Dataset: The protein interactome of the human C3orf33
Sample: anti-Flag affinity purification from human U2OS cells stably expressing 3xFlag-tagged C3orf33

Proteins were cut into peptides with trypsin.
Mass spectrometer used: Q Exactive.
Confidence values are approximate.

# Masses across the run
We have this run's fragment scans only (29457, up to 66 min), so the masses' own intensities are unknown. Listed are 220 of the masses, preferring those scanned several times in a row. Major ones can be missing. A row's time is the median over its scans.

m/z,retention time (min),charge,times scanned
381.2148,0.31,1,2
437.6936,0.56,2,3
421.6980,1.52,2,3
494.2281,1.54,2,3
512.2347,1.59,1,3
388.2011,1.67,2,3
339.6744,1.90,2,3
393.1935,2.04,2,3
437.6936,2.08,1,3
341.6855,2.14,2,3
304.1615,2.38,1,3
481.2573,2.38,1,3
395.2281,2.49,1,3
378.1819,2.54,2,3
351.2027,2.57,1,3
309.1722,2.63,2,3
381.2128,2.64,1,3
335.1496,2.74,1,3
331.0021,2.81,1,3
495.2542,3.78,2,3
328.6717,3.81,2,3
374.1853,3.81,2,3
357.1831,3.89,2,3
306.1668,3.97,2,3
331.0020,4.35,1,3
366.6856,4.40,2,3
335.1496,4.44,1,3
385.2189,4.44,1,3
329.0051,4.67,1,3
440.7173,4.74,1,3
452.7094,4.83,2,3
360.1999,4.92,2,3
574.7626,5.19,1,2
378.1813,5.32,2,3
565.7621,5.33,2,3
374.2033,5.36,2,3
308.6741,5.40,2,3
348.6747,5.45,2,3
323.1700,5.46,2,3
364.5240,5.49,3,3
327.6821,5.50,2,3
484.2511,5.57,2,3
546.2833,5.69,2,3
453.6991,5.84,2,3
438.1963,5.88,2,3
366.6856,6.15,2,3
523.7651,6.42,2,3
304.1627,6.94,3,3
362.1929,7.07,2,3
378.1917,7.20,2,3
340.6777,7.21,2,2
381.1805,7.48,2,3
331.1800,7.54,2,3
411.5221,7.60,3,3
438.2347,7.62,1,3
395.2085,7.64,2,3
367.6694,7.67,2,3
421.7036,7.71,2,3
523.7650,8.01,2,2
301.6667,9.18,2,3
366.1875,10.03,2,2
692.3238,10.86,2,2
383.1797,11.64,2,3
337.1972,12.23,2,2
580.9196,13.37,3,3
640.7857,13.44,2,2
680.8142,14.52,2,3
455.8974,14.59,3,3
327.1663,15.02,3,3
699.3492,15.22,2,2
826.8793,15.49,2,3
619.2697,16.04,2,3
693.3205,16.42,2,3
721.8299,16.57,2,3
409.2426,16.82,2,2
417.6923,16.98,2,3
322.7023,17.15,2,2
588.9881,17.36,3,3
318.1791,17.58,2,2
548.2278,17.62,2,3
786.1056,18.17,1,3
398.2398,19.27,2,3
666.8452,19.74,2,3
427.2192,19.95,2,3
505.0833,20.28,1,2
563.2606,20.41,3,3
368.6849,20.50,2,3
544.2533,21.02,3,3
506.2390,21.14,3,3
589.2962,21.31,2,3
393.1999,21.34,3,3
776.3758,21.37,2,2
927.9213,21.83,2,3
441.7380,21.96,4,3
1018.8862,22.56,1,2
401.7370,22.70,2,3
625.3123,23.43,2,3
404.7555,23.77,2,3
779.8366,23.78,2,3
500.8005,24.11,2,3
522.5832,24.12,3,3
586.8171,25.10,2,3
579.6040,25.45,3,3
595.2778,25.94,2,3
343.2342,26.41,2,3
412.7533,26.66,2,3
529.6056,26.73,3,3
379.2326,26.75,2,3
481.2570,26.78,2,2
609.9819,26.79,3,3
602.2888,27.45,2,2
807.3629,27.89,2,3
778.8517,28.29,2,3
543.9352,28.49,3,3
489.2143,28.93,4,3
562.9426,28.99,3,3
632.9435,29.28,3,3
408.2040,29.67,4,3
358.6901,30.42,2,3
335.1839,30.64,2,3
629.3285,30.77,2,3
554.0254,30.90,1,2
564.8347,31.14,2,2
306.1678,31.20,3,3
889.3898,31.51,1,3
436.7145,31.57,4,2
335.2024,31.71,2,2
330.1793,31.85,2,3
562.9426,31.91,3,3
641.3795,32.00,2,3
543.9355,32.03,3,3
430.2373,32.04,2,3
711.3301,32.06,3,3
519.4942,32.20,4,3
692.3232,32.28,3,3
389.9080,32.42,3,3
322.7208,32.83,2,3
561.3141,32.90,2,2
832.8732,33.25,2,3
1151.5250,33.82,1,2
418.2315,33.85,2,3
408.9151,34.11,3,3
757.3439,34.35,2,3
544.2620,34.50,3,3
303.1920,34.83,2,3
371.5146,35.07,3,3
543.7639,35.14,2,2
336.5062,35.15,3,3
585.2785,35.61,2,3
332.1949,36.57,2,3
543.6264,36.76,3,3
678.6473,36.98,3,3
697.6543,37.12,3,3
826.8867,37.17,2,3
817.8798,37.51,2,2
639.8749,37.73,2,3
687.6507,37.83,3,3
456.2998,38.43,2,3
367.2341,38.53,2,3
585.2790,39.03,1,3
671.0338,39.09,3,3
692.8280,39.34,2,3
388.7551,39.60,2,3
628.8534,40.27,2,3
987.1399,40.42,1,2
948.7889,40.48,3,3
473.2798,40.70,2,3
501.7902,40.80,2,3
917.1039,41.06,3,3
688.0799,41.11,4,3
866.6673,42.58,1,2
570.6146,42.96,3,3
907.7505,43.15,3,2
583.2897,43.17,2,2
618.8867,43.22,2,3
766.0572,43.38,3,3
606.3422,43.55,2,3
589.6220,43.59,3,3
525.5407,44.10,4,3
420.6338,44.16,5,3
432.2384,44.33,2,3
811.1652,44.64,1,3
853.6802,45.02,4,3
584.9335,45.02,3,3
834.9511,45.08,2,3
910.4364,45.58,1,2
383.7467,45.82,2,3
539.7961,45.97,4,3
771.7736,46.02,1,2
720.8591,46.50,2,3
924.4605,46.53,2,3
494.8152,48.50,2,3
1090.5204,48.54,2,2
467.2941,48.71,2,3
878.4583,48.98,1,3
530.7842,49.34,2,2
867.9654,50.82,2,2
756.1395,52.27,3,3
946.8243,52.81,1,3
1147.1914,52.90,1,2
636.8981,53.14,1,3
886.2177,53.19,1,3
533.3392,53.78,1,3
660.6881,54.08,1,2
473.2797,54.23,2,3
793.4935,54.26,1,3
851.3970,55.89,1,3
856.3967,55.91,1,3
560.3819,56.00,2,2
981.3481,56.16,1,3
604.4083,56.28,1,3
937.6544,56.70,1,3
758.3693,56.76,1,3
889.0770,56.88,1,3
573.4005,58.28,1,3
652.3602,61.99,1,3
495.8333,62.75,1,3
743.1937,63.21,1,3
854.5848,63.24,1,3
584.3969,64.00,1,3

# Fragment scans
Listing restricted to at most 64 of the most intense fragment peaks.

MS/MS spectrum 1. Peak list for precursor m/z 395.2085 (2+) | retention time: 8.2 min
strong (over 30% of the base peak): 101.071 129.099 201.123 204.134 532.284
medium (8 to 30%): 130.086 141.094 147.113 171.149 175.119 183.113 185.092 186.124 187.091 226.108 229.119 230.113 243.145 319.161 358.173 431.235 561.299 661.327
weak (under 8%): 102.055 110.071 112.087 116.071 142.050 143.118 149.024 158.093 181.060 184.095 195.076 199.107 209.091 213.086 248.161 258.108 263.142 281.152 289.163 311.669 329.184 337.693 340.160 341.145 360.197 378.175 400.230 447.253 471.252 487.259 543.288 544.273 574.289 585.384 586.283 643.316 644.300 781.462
Leading candidate: DLNKDGK (very high, 99%)
Fragment ions: y1-NH3 at 130.086; y1 at 147.113; y2-H2O at 186.124; a2 at 201.123; y2 at 204.134; b2 at 229.119; y5^2+ at 281.152; y3 at 319.161; y6-NH3^2+ at 329.184; y6^2+ at 337.693; int(NKD) at 358.173; y4 at 447.253; b4 at 471.252; y5-H2O at 543.288; y5-NH3 at 544.273; y5 at 561.299; b5 at 586.283; b6 at 643.316

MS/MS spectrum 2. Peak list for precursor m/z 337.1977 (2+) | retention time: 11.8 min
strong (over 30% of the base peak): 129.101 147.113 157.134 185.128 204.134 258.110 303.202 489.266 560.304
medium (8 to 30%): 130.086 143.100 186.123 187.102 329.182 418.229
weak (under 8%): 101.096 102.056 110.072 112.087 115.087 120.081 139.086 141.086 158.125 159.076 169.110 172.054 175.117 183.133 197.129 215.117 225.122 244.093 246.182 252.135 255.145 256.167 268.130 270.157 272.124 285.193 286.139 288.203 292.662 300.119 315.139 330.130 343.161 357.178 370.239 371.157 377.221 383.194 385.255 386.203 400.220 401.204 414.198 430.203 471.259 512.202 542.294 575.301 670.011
Leading candidate: LAADVGK (very high, 99%)
Fragment ions: y1-H2O at 129.101; y1-NH3 at 130.086; y1 at 147.113; a2 at 157.134; b2 at 185.128; y2-H2O at 186.123; y2 at 204.134; b3 at 256.167; int(AAD) at 258.110; int(DVG) at 272.124; y3-H2O at 285.193; int(ADV) at 286.139; y3 at 303.202; int(ADVG) at 343.161; int(AADV) at 357.178; y4-H2O at 400.220; y4-NH3 at 401.204; y4 at 418.229; y5-H2O at 471.259; y5 at 489.266; y6-H2O at 542.294; y6 at 560.304

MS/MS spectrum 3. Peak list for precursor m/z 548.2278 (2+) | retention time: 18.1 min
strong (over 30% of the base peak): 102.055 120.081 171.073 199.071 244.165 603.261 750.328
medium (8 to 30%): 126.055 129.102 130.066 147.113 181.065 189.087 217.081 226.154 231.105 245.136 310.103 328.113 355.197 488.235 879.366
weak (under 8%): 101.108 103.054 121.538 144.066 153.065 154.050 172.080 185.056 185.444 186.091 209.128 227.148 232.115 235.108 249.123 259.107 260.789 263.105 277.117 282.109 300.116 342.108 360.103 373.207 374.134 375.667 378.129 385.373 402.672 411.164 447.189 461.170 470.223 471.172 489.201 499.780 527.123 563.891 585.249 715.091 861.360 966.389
Leading candidate: ESEFDDEPK (very high, 99%)
Fragment ions: immonium K at 101.108; a1 at 102.055; immonium F at 120.081; y1-H2O at 129.102; y1 at 147.113; a2 at 189.087; b2-H2O at 199.071; b2 at 217.081; y2-H2O at 226.154; y2 at 244.165; int(EF-CO) at 249.123; int(EF-H2O) at 259.107; int(EF) at 277.117; b3-H2O at 328.113; y3-H2O at 355.197; int(DDE) at 360.103; y3 at 373.207; y6^2+ at 375.667; int(FDD) at 378.129; y4-H2O at 470.223; y4 at 488.235; y5-H2O at 585.249; y5 at 603.261; y6 at 750.328; y7-H2O at 861.360; y7 at 879.366

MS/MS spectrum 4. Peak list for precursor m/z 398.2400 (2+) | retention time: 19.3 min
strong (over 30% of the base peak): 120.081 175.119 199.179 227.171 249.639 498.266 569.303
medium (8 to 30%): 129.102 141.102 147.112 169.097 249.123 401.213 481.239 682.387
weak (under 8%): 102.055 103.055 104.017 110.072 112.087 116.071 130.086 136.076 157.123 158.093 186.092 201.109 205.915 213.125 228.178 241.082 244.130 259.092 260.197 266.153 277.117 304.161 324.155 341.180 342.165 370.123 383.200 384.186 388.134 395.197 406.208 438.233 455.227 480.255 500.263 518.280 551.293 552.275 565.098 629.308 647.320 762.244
Leading candidate: IIAPPER (very high, 99%)
Fragment ions: immonium E at 102.055; immonium R-NH3 at 112.087; int(AP-CO) at 141.102; y1-NH3 at 158.093; int(AP) at 169.097; y1 at 175.119; a2 at 199.179; y4^2+ at 249.639; y2 at 304.161; int(PPE) at 324.155; y3-H2O at 383.200; y3-NH3 at 384.186; y3 at 401.213; y4-H2O at 480.255; y4-NH3 at 481.239; y4 at 498.266; y5-H2O at 551.293; y5-NH3 at 552.275; y5 at 569.303; y6 at 682.387

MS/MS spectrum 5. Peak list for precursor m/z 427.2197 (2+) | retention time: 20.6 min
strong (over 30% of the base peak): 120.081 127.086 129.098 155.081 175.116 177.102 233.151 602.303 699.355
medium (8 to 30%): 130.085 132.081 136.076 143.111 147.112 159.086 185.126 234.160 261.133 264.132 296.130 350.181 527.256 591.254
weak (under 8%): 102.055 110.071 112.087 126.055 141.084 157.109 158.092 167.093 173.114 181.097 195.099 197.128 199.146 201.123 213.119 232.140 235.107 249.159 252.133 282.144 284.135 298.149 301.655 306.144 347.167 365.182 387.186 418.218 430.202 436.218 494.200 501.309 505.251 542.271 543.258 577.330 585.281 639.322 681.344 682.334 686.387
Leading candidate: GPPPSWGR (very high, 99%)
Fragment ions: immonium R-NH3 at 112.087; a2 at 127.086; b2 at 155.081; y1-H2O at 157.109; y1-NH3 at 158.092; y1 at 175.116; y2 at 232.140; b3 at 252.133; int(PPS-H2O) at 264.132; int(PPS) at 282.144; y5^2+ at 301.655; y6^2+ at 350.181; y3 at 418.218; b5 at 436.218; y4 at 505.251; y5-NH3 at 585.281; y5 at 602.303; y6-H2O at 681.344; y6-NH3 at 682.334; y6 at 699.355

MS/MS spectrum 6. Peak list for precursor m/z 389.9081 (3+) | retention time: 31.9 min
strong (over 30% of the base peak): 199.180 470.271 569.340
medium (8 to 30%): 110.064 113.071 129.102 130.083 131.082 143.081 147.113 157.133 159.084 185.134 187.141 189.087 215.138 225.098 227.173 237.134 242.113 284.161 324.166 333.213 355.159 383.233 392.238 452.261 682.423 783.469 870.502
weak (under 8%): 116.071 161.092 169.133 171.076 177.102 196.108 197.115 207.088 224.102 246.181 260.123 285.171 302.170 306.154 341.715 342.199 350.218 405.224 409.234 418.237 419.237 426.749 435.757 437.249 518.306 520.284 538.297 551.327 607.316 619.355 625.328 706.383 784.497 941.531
Leading candidate: LLASTLVHSVK (very high, 99%)
Fragment ions: y1-H2O at 129.102; y1 at 147.113; int(ST-CO) at 161.092; int(ST-H2O) at 171.076; int(ST) at 189.087; a2 at 199.180; int(HS-H2O) at 207.088; int(TL) at 215.138; int(HS) at 225.098; b2 at 227.173; int(VH) at 237.134; int(AST-H2O) at 242.113; y2 at 246.181; int(AST) at 260.123; int(STL-H2O) at 284.161; y5^2+ at 285.171; int(STL) at 302.170; int(VHS-H2O) at 306.154; int(VHS) at 324.166; y3 at 333.213; y6^2+ at 341.715; int(LVH) at 350.218; y7-H2O^2+ at 383.233; y7^2+ at 392.238; y8-H2O^2+ at 426.749; y8^2+ at 435.757; int(LVHS) at 437.249; y4-H2O at 452.261; y4 at 470.271; y5-H2O at 551.327; y5 at 569.340; y6 at 682.423; y7 at 783.469; y8 at 870.502; y9 at 941.531

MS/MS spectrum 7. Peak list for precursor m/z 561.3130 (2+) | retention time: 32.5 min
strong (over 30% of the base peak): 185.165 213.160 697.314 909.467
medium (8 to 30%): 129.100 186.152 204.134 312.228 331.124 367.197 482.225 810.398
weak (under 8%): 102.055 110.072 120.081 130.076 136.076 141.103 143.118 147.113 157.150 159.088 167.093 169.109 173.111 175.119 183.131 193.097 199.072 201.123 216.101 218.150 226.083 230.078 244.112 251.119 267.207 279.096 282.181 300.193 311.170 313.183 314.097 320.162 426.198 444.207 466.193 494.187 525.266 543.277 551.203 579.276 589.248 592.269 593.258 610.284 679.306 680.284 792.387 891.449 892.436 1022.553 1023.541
Leading candidate: VLVLSQDYGK (very high, 99%)
Fragment ions: immonium Y at 136.076; y1 at 147.113; a2 at 185.165; int(LS) at 201.123; y2 at 204.134; b2 at 213.160; int(DY) at 279.096; int(VLS-H2O) at 282.181; int(VLS) at 300.193; b3 at 312.228; int(SQD) at 331.124; y3 at 367.197; int(LSQD) at 444.207; y4 at 482.225; int(SQDY) at 494.187; y5-H2O at 592.269; y5-NH3 at 593.258; y5 at 610.284; y6-H2O at 679.306; y6-NH3 at 680.284; y6 at 697.314; y7-H2O at 792.387; y7 at 810.398; y8-H2O at 891.449; y8-NH3 at 892.436; y8 at 909.467; y9 at 1022.553

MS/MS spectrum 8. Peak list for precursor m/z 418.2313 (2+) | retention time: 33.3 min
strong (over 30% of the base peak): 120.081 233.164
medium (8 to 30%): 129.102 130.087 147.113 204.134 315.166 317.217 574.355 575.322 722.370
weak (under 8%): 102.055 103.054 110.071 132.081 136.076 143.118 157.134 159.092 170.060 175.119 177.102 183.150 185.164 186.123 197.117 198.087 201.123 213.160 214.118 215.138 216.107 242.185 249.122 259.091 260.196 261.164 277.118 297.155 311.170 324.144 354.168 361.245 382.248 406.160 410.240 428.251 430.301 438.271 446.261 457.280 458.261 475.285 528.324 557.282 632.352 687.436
Leading candidate: LFEELGK (very high, 99%)
Fragment ions: immonium E at 102.055; immonium F at 120.081; y1-H2O at 129.102; y1-NH3 at 130.087; y1 at 147.113; y2-H2O at 186.123; y2 at 204.134; a2 at 233.164; int(FE-CO) at 249.122; int(EE) at 259.091; int(FE) at 277.118; y3 at 317.217; int(FEE) at 406.160; y4-H2O at 428.251; y4 at 446.261; y6 at 722.370

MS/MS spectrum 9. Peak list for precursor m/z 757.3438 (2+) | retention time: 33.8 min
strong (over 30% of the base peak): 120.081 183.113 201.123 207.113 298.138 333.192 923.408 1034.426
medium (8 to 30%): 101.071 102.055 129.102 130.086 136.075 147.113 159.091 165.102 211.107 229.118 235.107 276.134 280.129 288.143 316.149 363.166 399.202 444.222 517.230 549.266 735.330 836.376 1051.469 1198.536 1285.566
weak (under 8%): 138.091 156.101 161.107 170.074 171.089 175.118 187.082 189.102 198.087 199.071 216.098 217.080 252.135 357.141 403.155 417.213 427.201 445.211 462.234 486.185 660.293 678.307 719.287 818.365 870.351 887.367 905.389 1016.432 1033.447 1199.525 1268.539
Leading candidate: EVSFQSTGESEWK (very high, 99%)
Fragment ions: immonium Q at 101.071; a1 at 102.055; immonium F at 120.081; y1-H2O at 129.102; y1-NH3 at 130.086; y1 at 147.113; immonium W at 159.091; int(QS-H2O) at 198.087; int(ES-H2O) at 199.071; a2 at 201.123; int(SF-CO) at 207.113; b2-H2O at 211.107; int(QS) at 216.098; int(ES) at 217.080; b2 at 229.118; int(SF) at 235.107; int(FQ) at 276.134; b3-H2O at 298.138; b3 at 316.149; y2 at 333.192; int(SFQ) at 363.166; y3-H2O at 444.222; b4-H2O at 445.211; y3 at 462.234; y9-H2O^2+ at 517.230; y4 at 549.266; b6-H2O at 660.293; b6 at 678.307; y6 at 735.330; b8-H2O at 818.365; b8 at 836.376; y8 at 923.408; y9-H2O at 1033.447; y9 at 1051.469; y10 at 1198.536; y11-NH3 at 1268.539; y11 at 1285.566

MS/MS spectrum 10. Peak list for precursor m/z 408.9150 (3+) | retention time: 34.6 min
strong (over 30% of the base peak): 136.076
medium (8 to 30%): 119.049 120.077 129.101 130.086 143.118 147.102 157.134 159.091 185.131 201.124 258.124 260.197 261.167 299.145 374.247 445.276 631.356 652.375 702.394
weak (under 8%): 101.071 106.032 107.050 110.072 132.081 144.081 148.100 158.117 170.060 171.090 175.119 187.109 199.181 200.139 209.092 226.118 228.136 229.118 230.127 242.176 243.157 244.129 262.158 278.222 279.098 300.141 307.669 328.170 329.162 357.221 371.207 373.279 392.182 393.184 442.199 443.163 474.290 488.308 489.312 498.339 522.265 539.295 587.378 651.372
Leading candidate: KNPQAVLDVLK (high, 90%)
Fragment ions: immonium Q at 101.071; y1-H2O at 129.101; y1-NH3 at 130.086; b2-NH3 at 226.118; y2 at 260.197; y4 at 474.290; b5-NH3 at 522.265; b5 at 539.295; y5 at 587.378

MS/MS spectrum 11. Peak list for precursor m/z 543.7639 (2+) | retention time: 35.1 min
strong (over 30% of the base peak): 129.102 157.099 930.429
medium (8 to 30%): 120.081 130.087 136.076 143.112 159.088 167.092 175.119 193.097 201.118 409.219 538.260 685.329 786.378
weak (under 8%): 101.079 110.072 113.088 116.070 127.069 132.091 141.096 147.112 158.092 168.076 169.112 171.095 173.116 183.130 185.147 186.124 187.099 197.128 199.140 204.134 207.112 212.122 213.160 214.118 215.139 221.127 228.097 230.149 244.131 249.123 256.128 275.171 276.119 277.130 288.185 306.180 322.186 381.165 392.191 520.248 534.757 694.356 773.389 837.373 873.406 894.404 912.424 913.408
Leading candidate: GVGSTFESFR (very high, 99%)
Fragment ions: immonium F at 120.081; a2 at 129.102; b2 at 157.099; y1-NH3 at 158.092; y1 at 175.119; a3 at 186.124; b3 at 214.118; int(TF-CO) at 221.127; int(VGS) at 244.131; int(TF) at 249.123; y2 at 322.186; y3-NH3 at 392.191; y3 at 409.219; y4-H2O at 520.248; p-H2O^2+ at 534.757; y4 at 538.260; y5 at 685.329; y6 at 786.378; y7 at 873.406; b9-H2O at 894.404; y8-NH3 at 913.408; y8 at 930.429

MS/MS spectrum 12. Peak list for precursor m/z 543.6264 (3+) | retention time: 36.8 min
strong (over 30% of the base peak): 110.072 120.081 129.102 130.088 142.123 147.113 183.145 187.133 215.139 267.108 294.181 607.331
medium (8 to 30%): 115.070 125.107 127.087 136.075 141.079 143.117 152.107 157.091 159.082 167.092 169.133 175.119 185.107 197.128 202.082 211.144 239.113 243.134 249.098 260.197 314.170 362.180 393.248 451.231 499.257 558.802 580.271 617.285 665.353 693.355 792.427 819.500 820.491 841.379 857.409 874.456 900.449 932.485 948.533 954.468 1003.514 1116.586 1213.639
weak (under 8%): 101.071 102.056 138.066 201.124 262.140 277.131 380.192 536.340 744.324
Leading candidate: LTSNPLASH[Carbamidomethyl]DYILK (moderate, 65%) / LTSNPLASHD[Carbamidomethyl]YILK (very low, 5%) / none of these (very low, 30%)
Fragment ions under the best match: immonium H at 110.072; y1-H2O at 129.102; y1-NH3 at 130.088; immonium Y at 136.075; y1 at 147.113; b2-H2O at 197.128; b2 at 215.139; y2 at 260.197; y4 at 536.340; y9^2+ at 558.802; y10^2+ at 607.331; y7 at 932.485; y8 at 1003.514; y9 at 1116.586; y10 at 1213.639

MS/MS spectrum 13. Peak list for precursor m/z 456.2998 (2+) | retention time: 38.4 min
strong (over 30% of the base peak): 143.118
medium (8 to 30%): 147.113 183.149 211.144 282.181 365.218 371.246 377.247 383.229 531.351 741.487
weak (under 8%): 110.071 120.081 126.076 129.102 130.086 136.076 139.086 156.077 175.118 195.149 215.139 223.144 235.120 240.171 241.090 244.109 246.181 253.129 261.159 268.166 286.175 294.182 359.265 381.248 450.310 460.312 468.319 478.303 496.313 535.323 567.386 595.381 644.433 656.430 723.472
Leading candidate: [Carbamidomethyl]-LPLATIVK (high, 85%) / none of these (very low, 15%)
Fragment ions: y1-H2O at 129.102; y1-NH3 at 130.086; a1 at 143.118; y1 at 147.113; int(PL-CO) at 183.149; int(PL) at 211.144; int(TI) at 215.139; a2 at 240.171; y2 at 246.181; b2 at 268.166; int(PLA) at 282.181; int(LAT) at 286.175; y3 at 359.265; y7^2+ at 371.246; b3 at 381.248; int(PLAT) at 383.229; y4 at 460.312; int(PLATI) at 496.313; y5 at 531.351; b5-H2O at 535.323; int(PLATIV) at 595.381; y6 at 644.433; y7-H2O at 723.472; y7 at 741.487

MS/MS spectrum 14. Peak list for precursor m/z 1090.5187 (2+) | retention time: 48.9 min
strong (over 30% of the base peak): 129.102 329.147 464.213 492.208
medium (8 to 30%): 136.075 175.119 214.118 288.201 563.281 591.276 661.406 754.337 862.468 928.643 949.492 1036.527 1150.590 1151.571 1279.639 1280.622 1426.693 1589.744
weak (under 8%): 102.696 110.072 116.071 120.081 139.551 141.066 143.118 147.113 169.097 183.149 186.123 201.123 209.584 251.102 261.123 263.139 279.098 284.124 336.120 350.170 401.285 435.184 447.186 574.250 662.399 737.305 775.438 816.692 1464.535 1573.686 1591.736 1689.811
Leading candidate: [Carbamidomethyl]-VGDYVYFENSSSNPYLIR (moderate, 70%) / none of these (very low, 30%)
Fragment ions: immonium F at 120.081; a1 at 129.102; immonium Y at 136.075; y1 at 175.119; a2 at 186.123; b2 at 214.118; int(DY-CO) at 251.102; int(PY) at 261.123; int(YV) at 263.139; int(DY) at 279.098; y2 at 288.201; b3 at 329.147; int(GDY) at 336.120; y3 at 401.285; int(GDYV) at 435.184; a4 at 464.213; b4 at 492.208; a5 at 563.281; b5 at 591.276; y5 at 661.406; b6 at 754.337; y6 at 775.438; y7 at 862.468; y8 at 949.492; y9 at 1036.527; y10 at 1150.590; y11 at 1279.639; y12 at 1426.693; y13 at 1589.744

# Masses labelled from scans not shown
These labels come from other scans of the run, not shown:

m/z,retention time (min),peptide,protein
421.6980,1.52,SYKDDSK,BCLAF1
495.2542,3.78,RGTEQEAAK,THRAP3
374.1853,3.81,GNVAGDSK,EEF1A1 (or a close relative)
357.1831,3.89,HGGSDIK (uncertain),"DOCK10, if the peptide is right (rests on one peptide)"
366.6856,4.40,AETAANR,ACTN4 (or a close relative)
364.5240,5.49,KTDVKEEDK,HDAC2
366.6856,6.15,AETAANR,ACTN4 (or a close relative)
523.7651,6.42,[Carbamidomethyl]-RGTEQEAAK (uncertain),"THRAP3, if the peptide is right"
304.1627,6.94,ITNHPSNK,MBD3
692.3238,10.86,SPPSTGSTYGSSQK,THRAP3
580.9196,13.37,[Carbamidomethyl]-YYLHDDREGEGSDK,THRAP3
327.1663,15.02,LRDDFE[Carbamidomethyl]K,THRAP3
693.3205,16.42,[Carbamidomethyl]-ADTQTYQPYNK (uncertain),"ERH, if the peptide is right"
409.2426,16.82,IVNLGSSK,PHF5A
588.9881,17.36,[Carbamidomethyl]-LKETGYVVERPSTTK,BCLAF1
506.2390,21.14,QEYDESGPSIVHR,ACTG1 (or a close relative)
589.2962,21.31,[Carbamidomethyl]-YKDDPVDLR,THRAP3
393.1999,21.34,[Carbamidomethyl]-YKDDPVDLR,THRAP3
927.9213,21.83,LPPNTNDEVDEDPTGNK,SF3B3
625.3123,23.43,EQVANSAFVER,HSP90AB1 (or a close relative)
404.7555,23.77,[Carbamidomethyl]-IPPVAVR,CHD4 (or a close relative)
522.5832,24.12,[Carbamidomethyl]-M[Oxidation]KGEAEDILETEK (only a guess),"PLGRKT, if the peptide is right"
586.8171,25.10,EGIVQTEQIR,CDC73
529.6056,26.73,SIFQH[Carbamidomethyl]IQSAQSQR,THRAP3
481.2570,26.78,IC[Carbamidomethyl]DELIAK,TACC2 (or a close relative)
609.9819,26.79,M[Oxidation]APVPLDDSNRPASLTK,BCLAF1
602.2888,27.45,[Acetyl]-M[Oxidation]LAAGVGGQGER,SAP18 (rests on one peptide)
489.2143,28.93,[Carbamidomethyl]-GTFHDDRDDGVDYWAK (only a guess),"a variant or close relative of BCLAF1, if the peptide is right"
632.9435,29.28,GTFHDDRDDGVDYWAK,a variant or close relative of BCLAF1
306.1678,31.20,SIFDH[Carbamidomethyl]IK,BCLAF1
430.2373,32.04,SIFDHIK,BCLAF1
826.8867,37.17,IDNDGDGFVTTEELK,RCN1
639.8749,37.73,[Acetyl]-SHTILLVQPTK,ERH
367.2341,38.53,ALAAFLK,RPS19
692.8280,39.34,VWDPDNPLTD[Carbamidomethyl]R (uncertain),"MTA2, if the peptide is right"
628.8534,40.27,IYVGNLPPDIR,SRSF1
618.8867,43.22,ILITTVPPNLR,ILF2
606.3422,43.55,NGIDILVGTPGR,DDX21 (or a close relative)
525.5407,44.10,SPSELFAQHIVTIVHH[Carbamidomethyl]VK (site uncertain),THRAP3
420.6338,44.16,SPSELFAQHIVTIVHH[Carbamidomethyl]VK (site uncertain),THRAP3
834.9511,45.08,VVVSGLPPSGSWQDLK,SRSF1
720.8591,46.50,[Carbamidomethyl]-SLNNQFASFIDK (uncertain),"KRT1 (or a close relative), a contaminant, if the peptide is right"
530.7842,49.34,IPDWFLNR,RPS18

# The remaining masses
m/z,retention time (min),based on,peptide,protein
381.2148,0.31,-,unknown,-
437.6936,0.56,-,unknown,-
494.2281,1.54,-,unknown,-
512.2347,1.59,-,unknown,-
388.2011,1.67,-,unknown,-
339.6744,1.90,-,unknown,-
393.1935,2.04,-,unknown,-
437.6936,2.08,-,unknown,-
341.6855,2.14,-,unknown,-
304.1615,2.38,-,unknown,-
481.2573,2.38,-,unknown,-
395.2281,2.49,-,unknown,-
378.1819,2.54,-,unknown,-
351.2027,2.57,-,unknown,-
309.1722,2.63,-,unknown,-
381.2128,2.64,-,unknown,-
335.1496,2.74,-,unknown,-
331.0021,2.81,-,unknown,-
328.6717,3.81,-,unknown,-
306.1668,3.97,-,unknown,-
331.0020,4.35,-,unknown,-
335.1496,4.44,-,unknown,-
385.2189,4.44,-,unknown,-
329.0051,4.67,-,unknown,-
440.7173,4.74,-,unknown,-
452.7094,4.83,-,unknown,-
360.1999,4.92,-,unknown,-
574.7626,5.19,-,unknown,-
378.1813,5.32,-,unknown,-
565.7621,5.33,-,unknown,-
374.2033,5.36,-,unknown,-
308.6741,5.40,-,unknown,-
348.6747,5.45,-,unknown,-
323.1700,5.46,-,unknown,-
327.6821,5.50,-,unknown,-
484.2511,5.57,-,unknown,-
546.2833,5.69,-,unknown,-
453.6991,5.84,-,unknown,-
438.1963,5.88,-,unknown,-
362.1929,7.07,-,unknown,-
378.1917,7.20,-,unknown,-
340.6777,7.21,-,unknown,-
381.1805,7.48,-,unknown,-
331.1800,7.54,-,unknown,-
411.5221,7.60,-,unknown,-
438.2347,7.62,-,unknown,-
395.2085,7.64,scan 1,DLNKDGK,RCN1 (or a close relative)
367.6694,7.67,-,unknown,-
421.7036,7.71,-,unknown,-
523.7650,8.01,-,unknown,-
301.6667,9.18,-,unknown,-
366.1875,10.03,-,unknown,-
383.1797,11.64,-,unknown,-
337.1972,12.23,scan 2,LAADVGK,SLC25A5 (or a close relative)
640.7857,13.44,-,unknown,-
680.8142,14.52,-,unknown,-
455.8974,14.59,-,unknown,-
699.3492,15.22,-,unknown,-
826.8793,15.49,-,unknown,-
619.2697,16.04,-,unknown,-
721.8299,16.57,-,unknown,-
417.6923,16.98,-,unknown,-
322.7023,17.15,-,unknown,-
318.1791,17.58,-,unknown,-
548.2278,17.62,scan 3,ESEFDDEPK,THRAP3
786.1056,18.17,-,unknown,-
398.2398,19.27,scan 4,IIAPPER,ACTG1 (or a close relative)
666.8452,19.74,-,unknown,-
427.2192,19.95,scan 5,GPPPSWGR,SRSF3
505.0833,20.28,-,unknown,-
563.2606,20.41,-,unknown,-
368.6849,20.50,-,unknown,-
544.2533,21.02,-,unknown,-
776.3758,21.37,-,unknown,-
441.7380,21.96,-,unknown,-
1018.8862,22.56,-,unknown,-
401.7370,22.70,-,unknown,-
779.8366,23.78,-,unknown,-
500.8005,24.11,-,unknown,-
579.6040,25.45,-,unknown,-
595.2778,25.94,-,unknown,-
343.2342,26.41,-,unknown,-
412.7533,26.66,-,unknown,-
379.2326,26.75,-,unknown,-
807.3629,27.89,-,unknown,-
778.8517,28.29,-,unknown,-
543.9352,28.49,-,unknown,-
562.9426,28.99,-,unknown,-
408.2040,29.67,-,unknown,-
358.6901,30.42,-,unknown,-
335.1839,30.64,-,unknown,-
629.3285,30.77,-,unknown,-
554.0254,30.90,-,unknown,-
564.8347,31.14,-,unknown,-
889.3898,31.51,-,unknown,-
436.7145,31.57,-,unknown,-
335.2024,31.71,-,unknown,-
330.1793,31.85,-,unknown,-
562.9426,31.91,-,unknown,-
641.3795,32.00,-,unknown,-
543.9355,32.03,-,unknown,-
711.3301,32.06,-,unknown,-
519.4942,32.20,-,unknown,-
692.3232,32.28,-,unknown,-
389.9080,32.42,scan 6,LLASTLVHSVK,BCLAF1
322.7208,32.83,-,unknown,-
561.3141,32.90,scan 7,VLVLSQDYGK,SPTBN1
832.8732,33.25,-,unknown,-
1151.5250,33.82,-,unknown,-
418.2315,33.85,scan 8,LFEELGK,HSPA4 (or a close relative)
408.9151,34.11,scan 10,KNPQAVLDVLK,PAK2 (or a close relative)
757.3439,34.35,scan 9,EVSFQSTGESEWK,C1QBP
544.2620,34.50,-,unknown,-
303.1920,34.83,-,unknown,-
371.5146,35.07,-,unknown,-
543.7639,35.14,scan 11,GVGSTFESFR,PHRF1
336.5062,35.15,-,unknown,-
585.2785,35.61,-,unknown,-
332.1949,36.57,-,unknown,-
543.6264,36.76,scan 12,LTSNPLASH[Carbamidomethyl]DYILK (uncertain),"ERGIC1, if the peptide is right"
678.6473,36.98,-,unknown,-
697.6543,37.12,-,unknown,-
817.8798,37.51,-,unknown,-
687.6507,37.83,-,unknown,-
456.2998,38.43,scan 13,[Carbamidomethyl]-LPLATIVK,MTA2
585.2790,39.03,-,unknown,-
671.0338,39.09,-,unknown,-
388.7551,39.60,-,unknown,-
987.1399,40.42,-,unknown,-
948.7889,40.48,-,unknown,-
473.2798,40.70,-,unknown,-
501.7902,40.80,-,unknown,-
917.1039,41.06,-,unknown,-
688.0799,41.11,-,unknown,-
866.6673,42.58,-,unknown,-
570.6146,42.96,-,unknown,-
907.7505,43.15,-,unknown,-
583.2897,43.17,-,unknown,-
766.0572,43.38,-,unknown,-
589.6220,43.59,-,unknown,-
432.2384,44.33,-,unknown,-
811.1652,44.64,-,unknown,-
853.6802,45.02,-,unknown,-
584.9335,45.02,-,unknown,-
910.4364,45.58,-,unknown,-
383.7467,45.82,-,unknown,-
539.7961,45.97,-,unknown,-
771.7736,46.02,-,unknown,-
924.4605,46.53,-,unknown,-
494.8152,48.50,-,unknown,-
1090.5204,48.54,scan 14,[Carbamidomethyl]-VGDYVYFENSSSNPYLIR (uncertain),"MTA1 (or a close relative), if the peptide is right"
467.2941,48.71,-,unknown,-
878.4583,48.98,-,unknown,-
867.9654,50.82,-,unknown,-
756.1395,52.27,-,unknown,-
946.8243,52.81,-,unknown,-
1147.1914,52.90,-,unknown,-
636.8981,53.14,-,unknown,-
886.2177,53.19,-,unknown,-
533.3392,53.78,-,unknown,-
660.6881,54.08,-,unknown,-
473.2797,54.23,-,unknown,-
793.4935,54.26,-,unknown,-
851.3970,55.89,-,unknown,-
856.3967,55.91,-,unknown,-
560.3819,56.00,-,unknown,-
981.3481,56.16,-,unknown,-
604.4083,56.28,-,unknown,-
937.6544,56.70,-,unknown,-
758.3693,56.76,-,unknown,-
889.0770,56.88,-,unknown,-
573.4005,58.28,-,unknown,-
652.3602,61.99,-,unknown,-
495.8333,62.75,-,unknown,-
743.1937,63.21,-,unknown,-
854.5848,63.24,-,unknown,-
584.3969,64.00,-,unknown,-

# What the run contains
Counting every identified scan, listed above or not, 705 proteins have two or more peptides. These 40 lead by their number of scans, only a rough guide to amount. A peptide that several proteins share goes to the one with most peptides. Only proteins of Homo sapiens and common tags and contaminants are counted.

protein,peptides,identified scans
"Bcl-2-associated transcription factor 1 (BCLAF1, Q9NYF8)",62,161
"Spectrin alpha chain, non-erythrocytic 1 (SPTAN1, Q13813)",108,156
"Spectrin beta chain, non-erythrocytic 1 (SPTBN1, Q01082)",94,120
"Thyroid hormone receptor-associated protein 3 (THRAP3, Q9Y2W1)",52,120
"Pre-mRNA-processing-splicing factor 8 (PRPF8, Q6P2Q9)",84,118
"U5 small nuclear ribonucleoprotein 200 kDa helicase (SNRNP200, O75643)",78,113
"Actin, cytoplasmic 2 (ACTG1, P63261)",31,111
"Alpha-actinin-4 (ACTN4, O43707)",52,99
"Chromodomain-helicase-DNA-binding protein 4 (CHD4, Q14839)",59,94
"Nucleoprotein TPR (TPR, P12270)",72,89
"Keratin, type II cytoskeletal 1 (KRT1, P04264), a common contaminant",41,84
"Focadhesin (FOCAD, Q5VW36)",53,81
"Metastasis-associated protein MTA1 (MTA1, Q13330)",35,70
"Metastasis-associated protein MTA2 (MTA2, O94776)",29,63
"116 kDa U5 small nuclear ribonucleoprotein component (EFTUD2, Q15029)",38,62
"Keratin, type I cytoskeletal 10 (KRT10, P13645), a common contaminant",31,56
"Nucleolar RNA helicase 2 (DDX21, Q9NR30)",31,49
"Trypsin (P00761, Sus scrofa), a common contaminant",5,48
"Histone-binding protein RBBP7 (RBBP7, Q16576)",27,46
"Splicing factor 3B subunit 1 (SF3B1, O75533)",36,45
"Reticulocalbin-1 (RCN1, Q15293)",20,41
"Bifunctional UDP-N-acetylglucosamine 2-epimerase/N-acetylmannosamine kinase (GNE, Q9Y223)",25,40
"Serine/arginine-rich splicing factor 1 (SRSF1, Q07955)",18,40
"Protein C3orf33 (C3orf33, Q6P1S2)",19,39
"Protein arginine N-methyltransferase 1 (PRMT1, Q99873)",18,39
"Histone deacetylase 1 (HDAC1, Q13547)",18,39
"Splicing factor 3B subunit 3 (SF3B3, Q15393)",28,38
"Coronin-1C (CORO1C, Q9ULV4)",23,38
"Unconventional myosin-Ib (MYO1B, O43795)",34,36
"Keratin, type II cytoskeletal 2 epidermal (KRT2, P35908), a common contaminant",24,36
"Transcriptional repressor p66-beta (GATAD2B, Q8WXI9)",23,35
"Heat shock cognate 71 kDa protein (HSPA8, P11142)",24,33
"ADP/ATP translocase 2 (SLC25A5, P05141)",21,33
"Very large A-kinase anchor protein (CRYBG3, Q68DQ2)",28,32
"Nucleolin (NCL, P19338)",23,32
"ATPase family AAA domain-containing protein 3A (ATAD3A, Q9NVI7)",22,31
"Heterogeneous nuclear ribonucleoproteins A2/B1 (HNRNPA2B1, P22626)",19,30
"Eukaryotic initiation factor 4A-III (EIF4A3, P38919)",19,30
"Tubulin alpha-1B chain (TUBA1B, P68363) (or a close relative)",15,30
"Angiomotin (AMOT, Q4VCS5)",24,29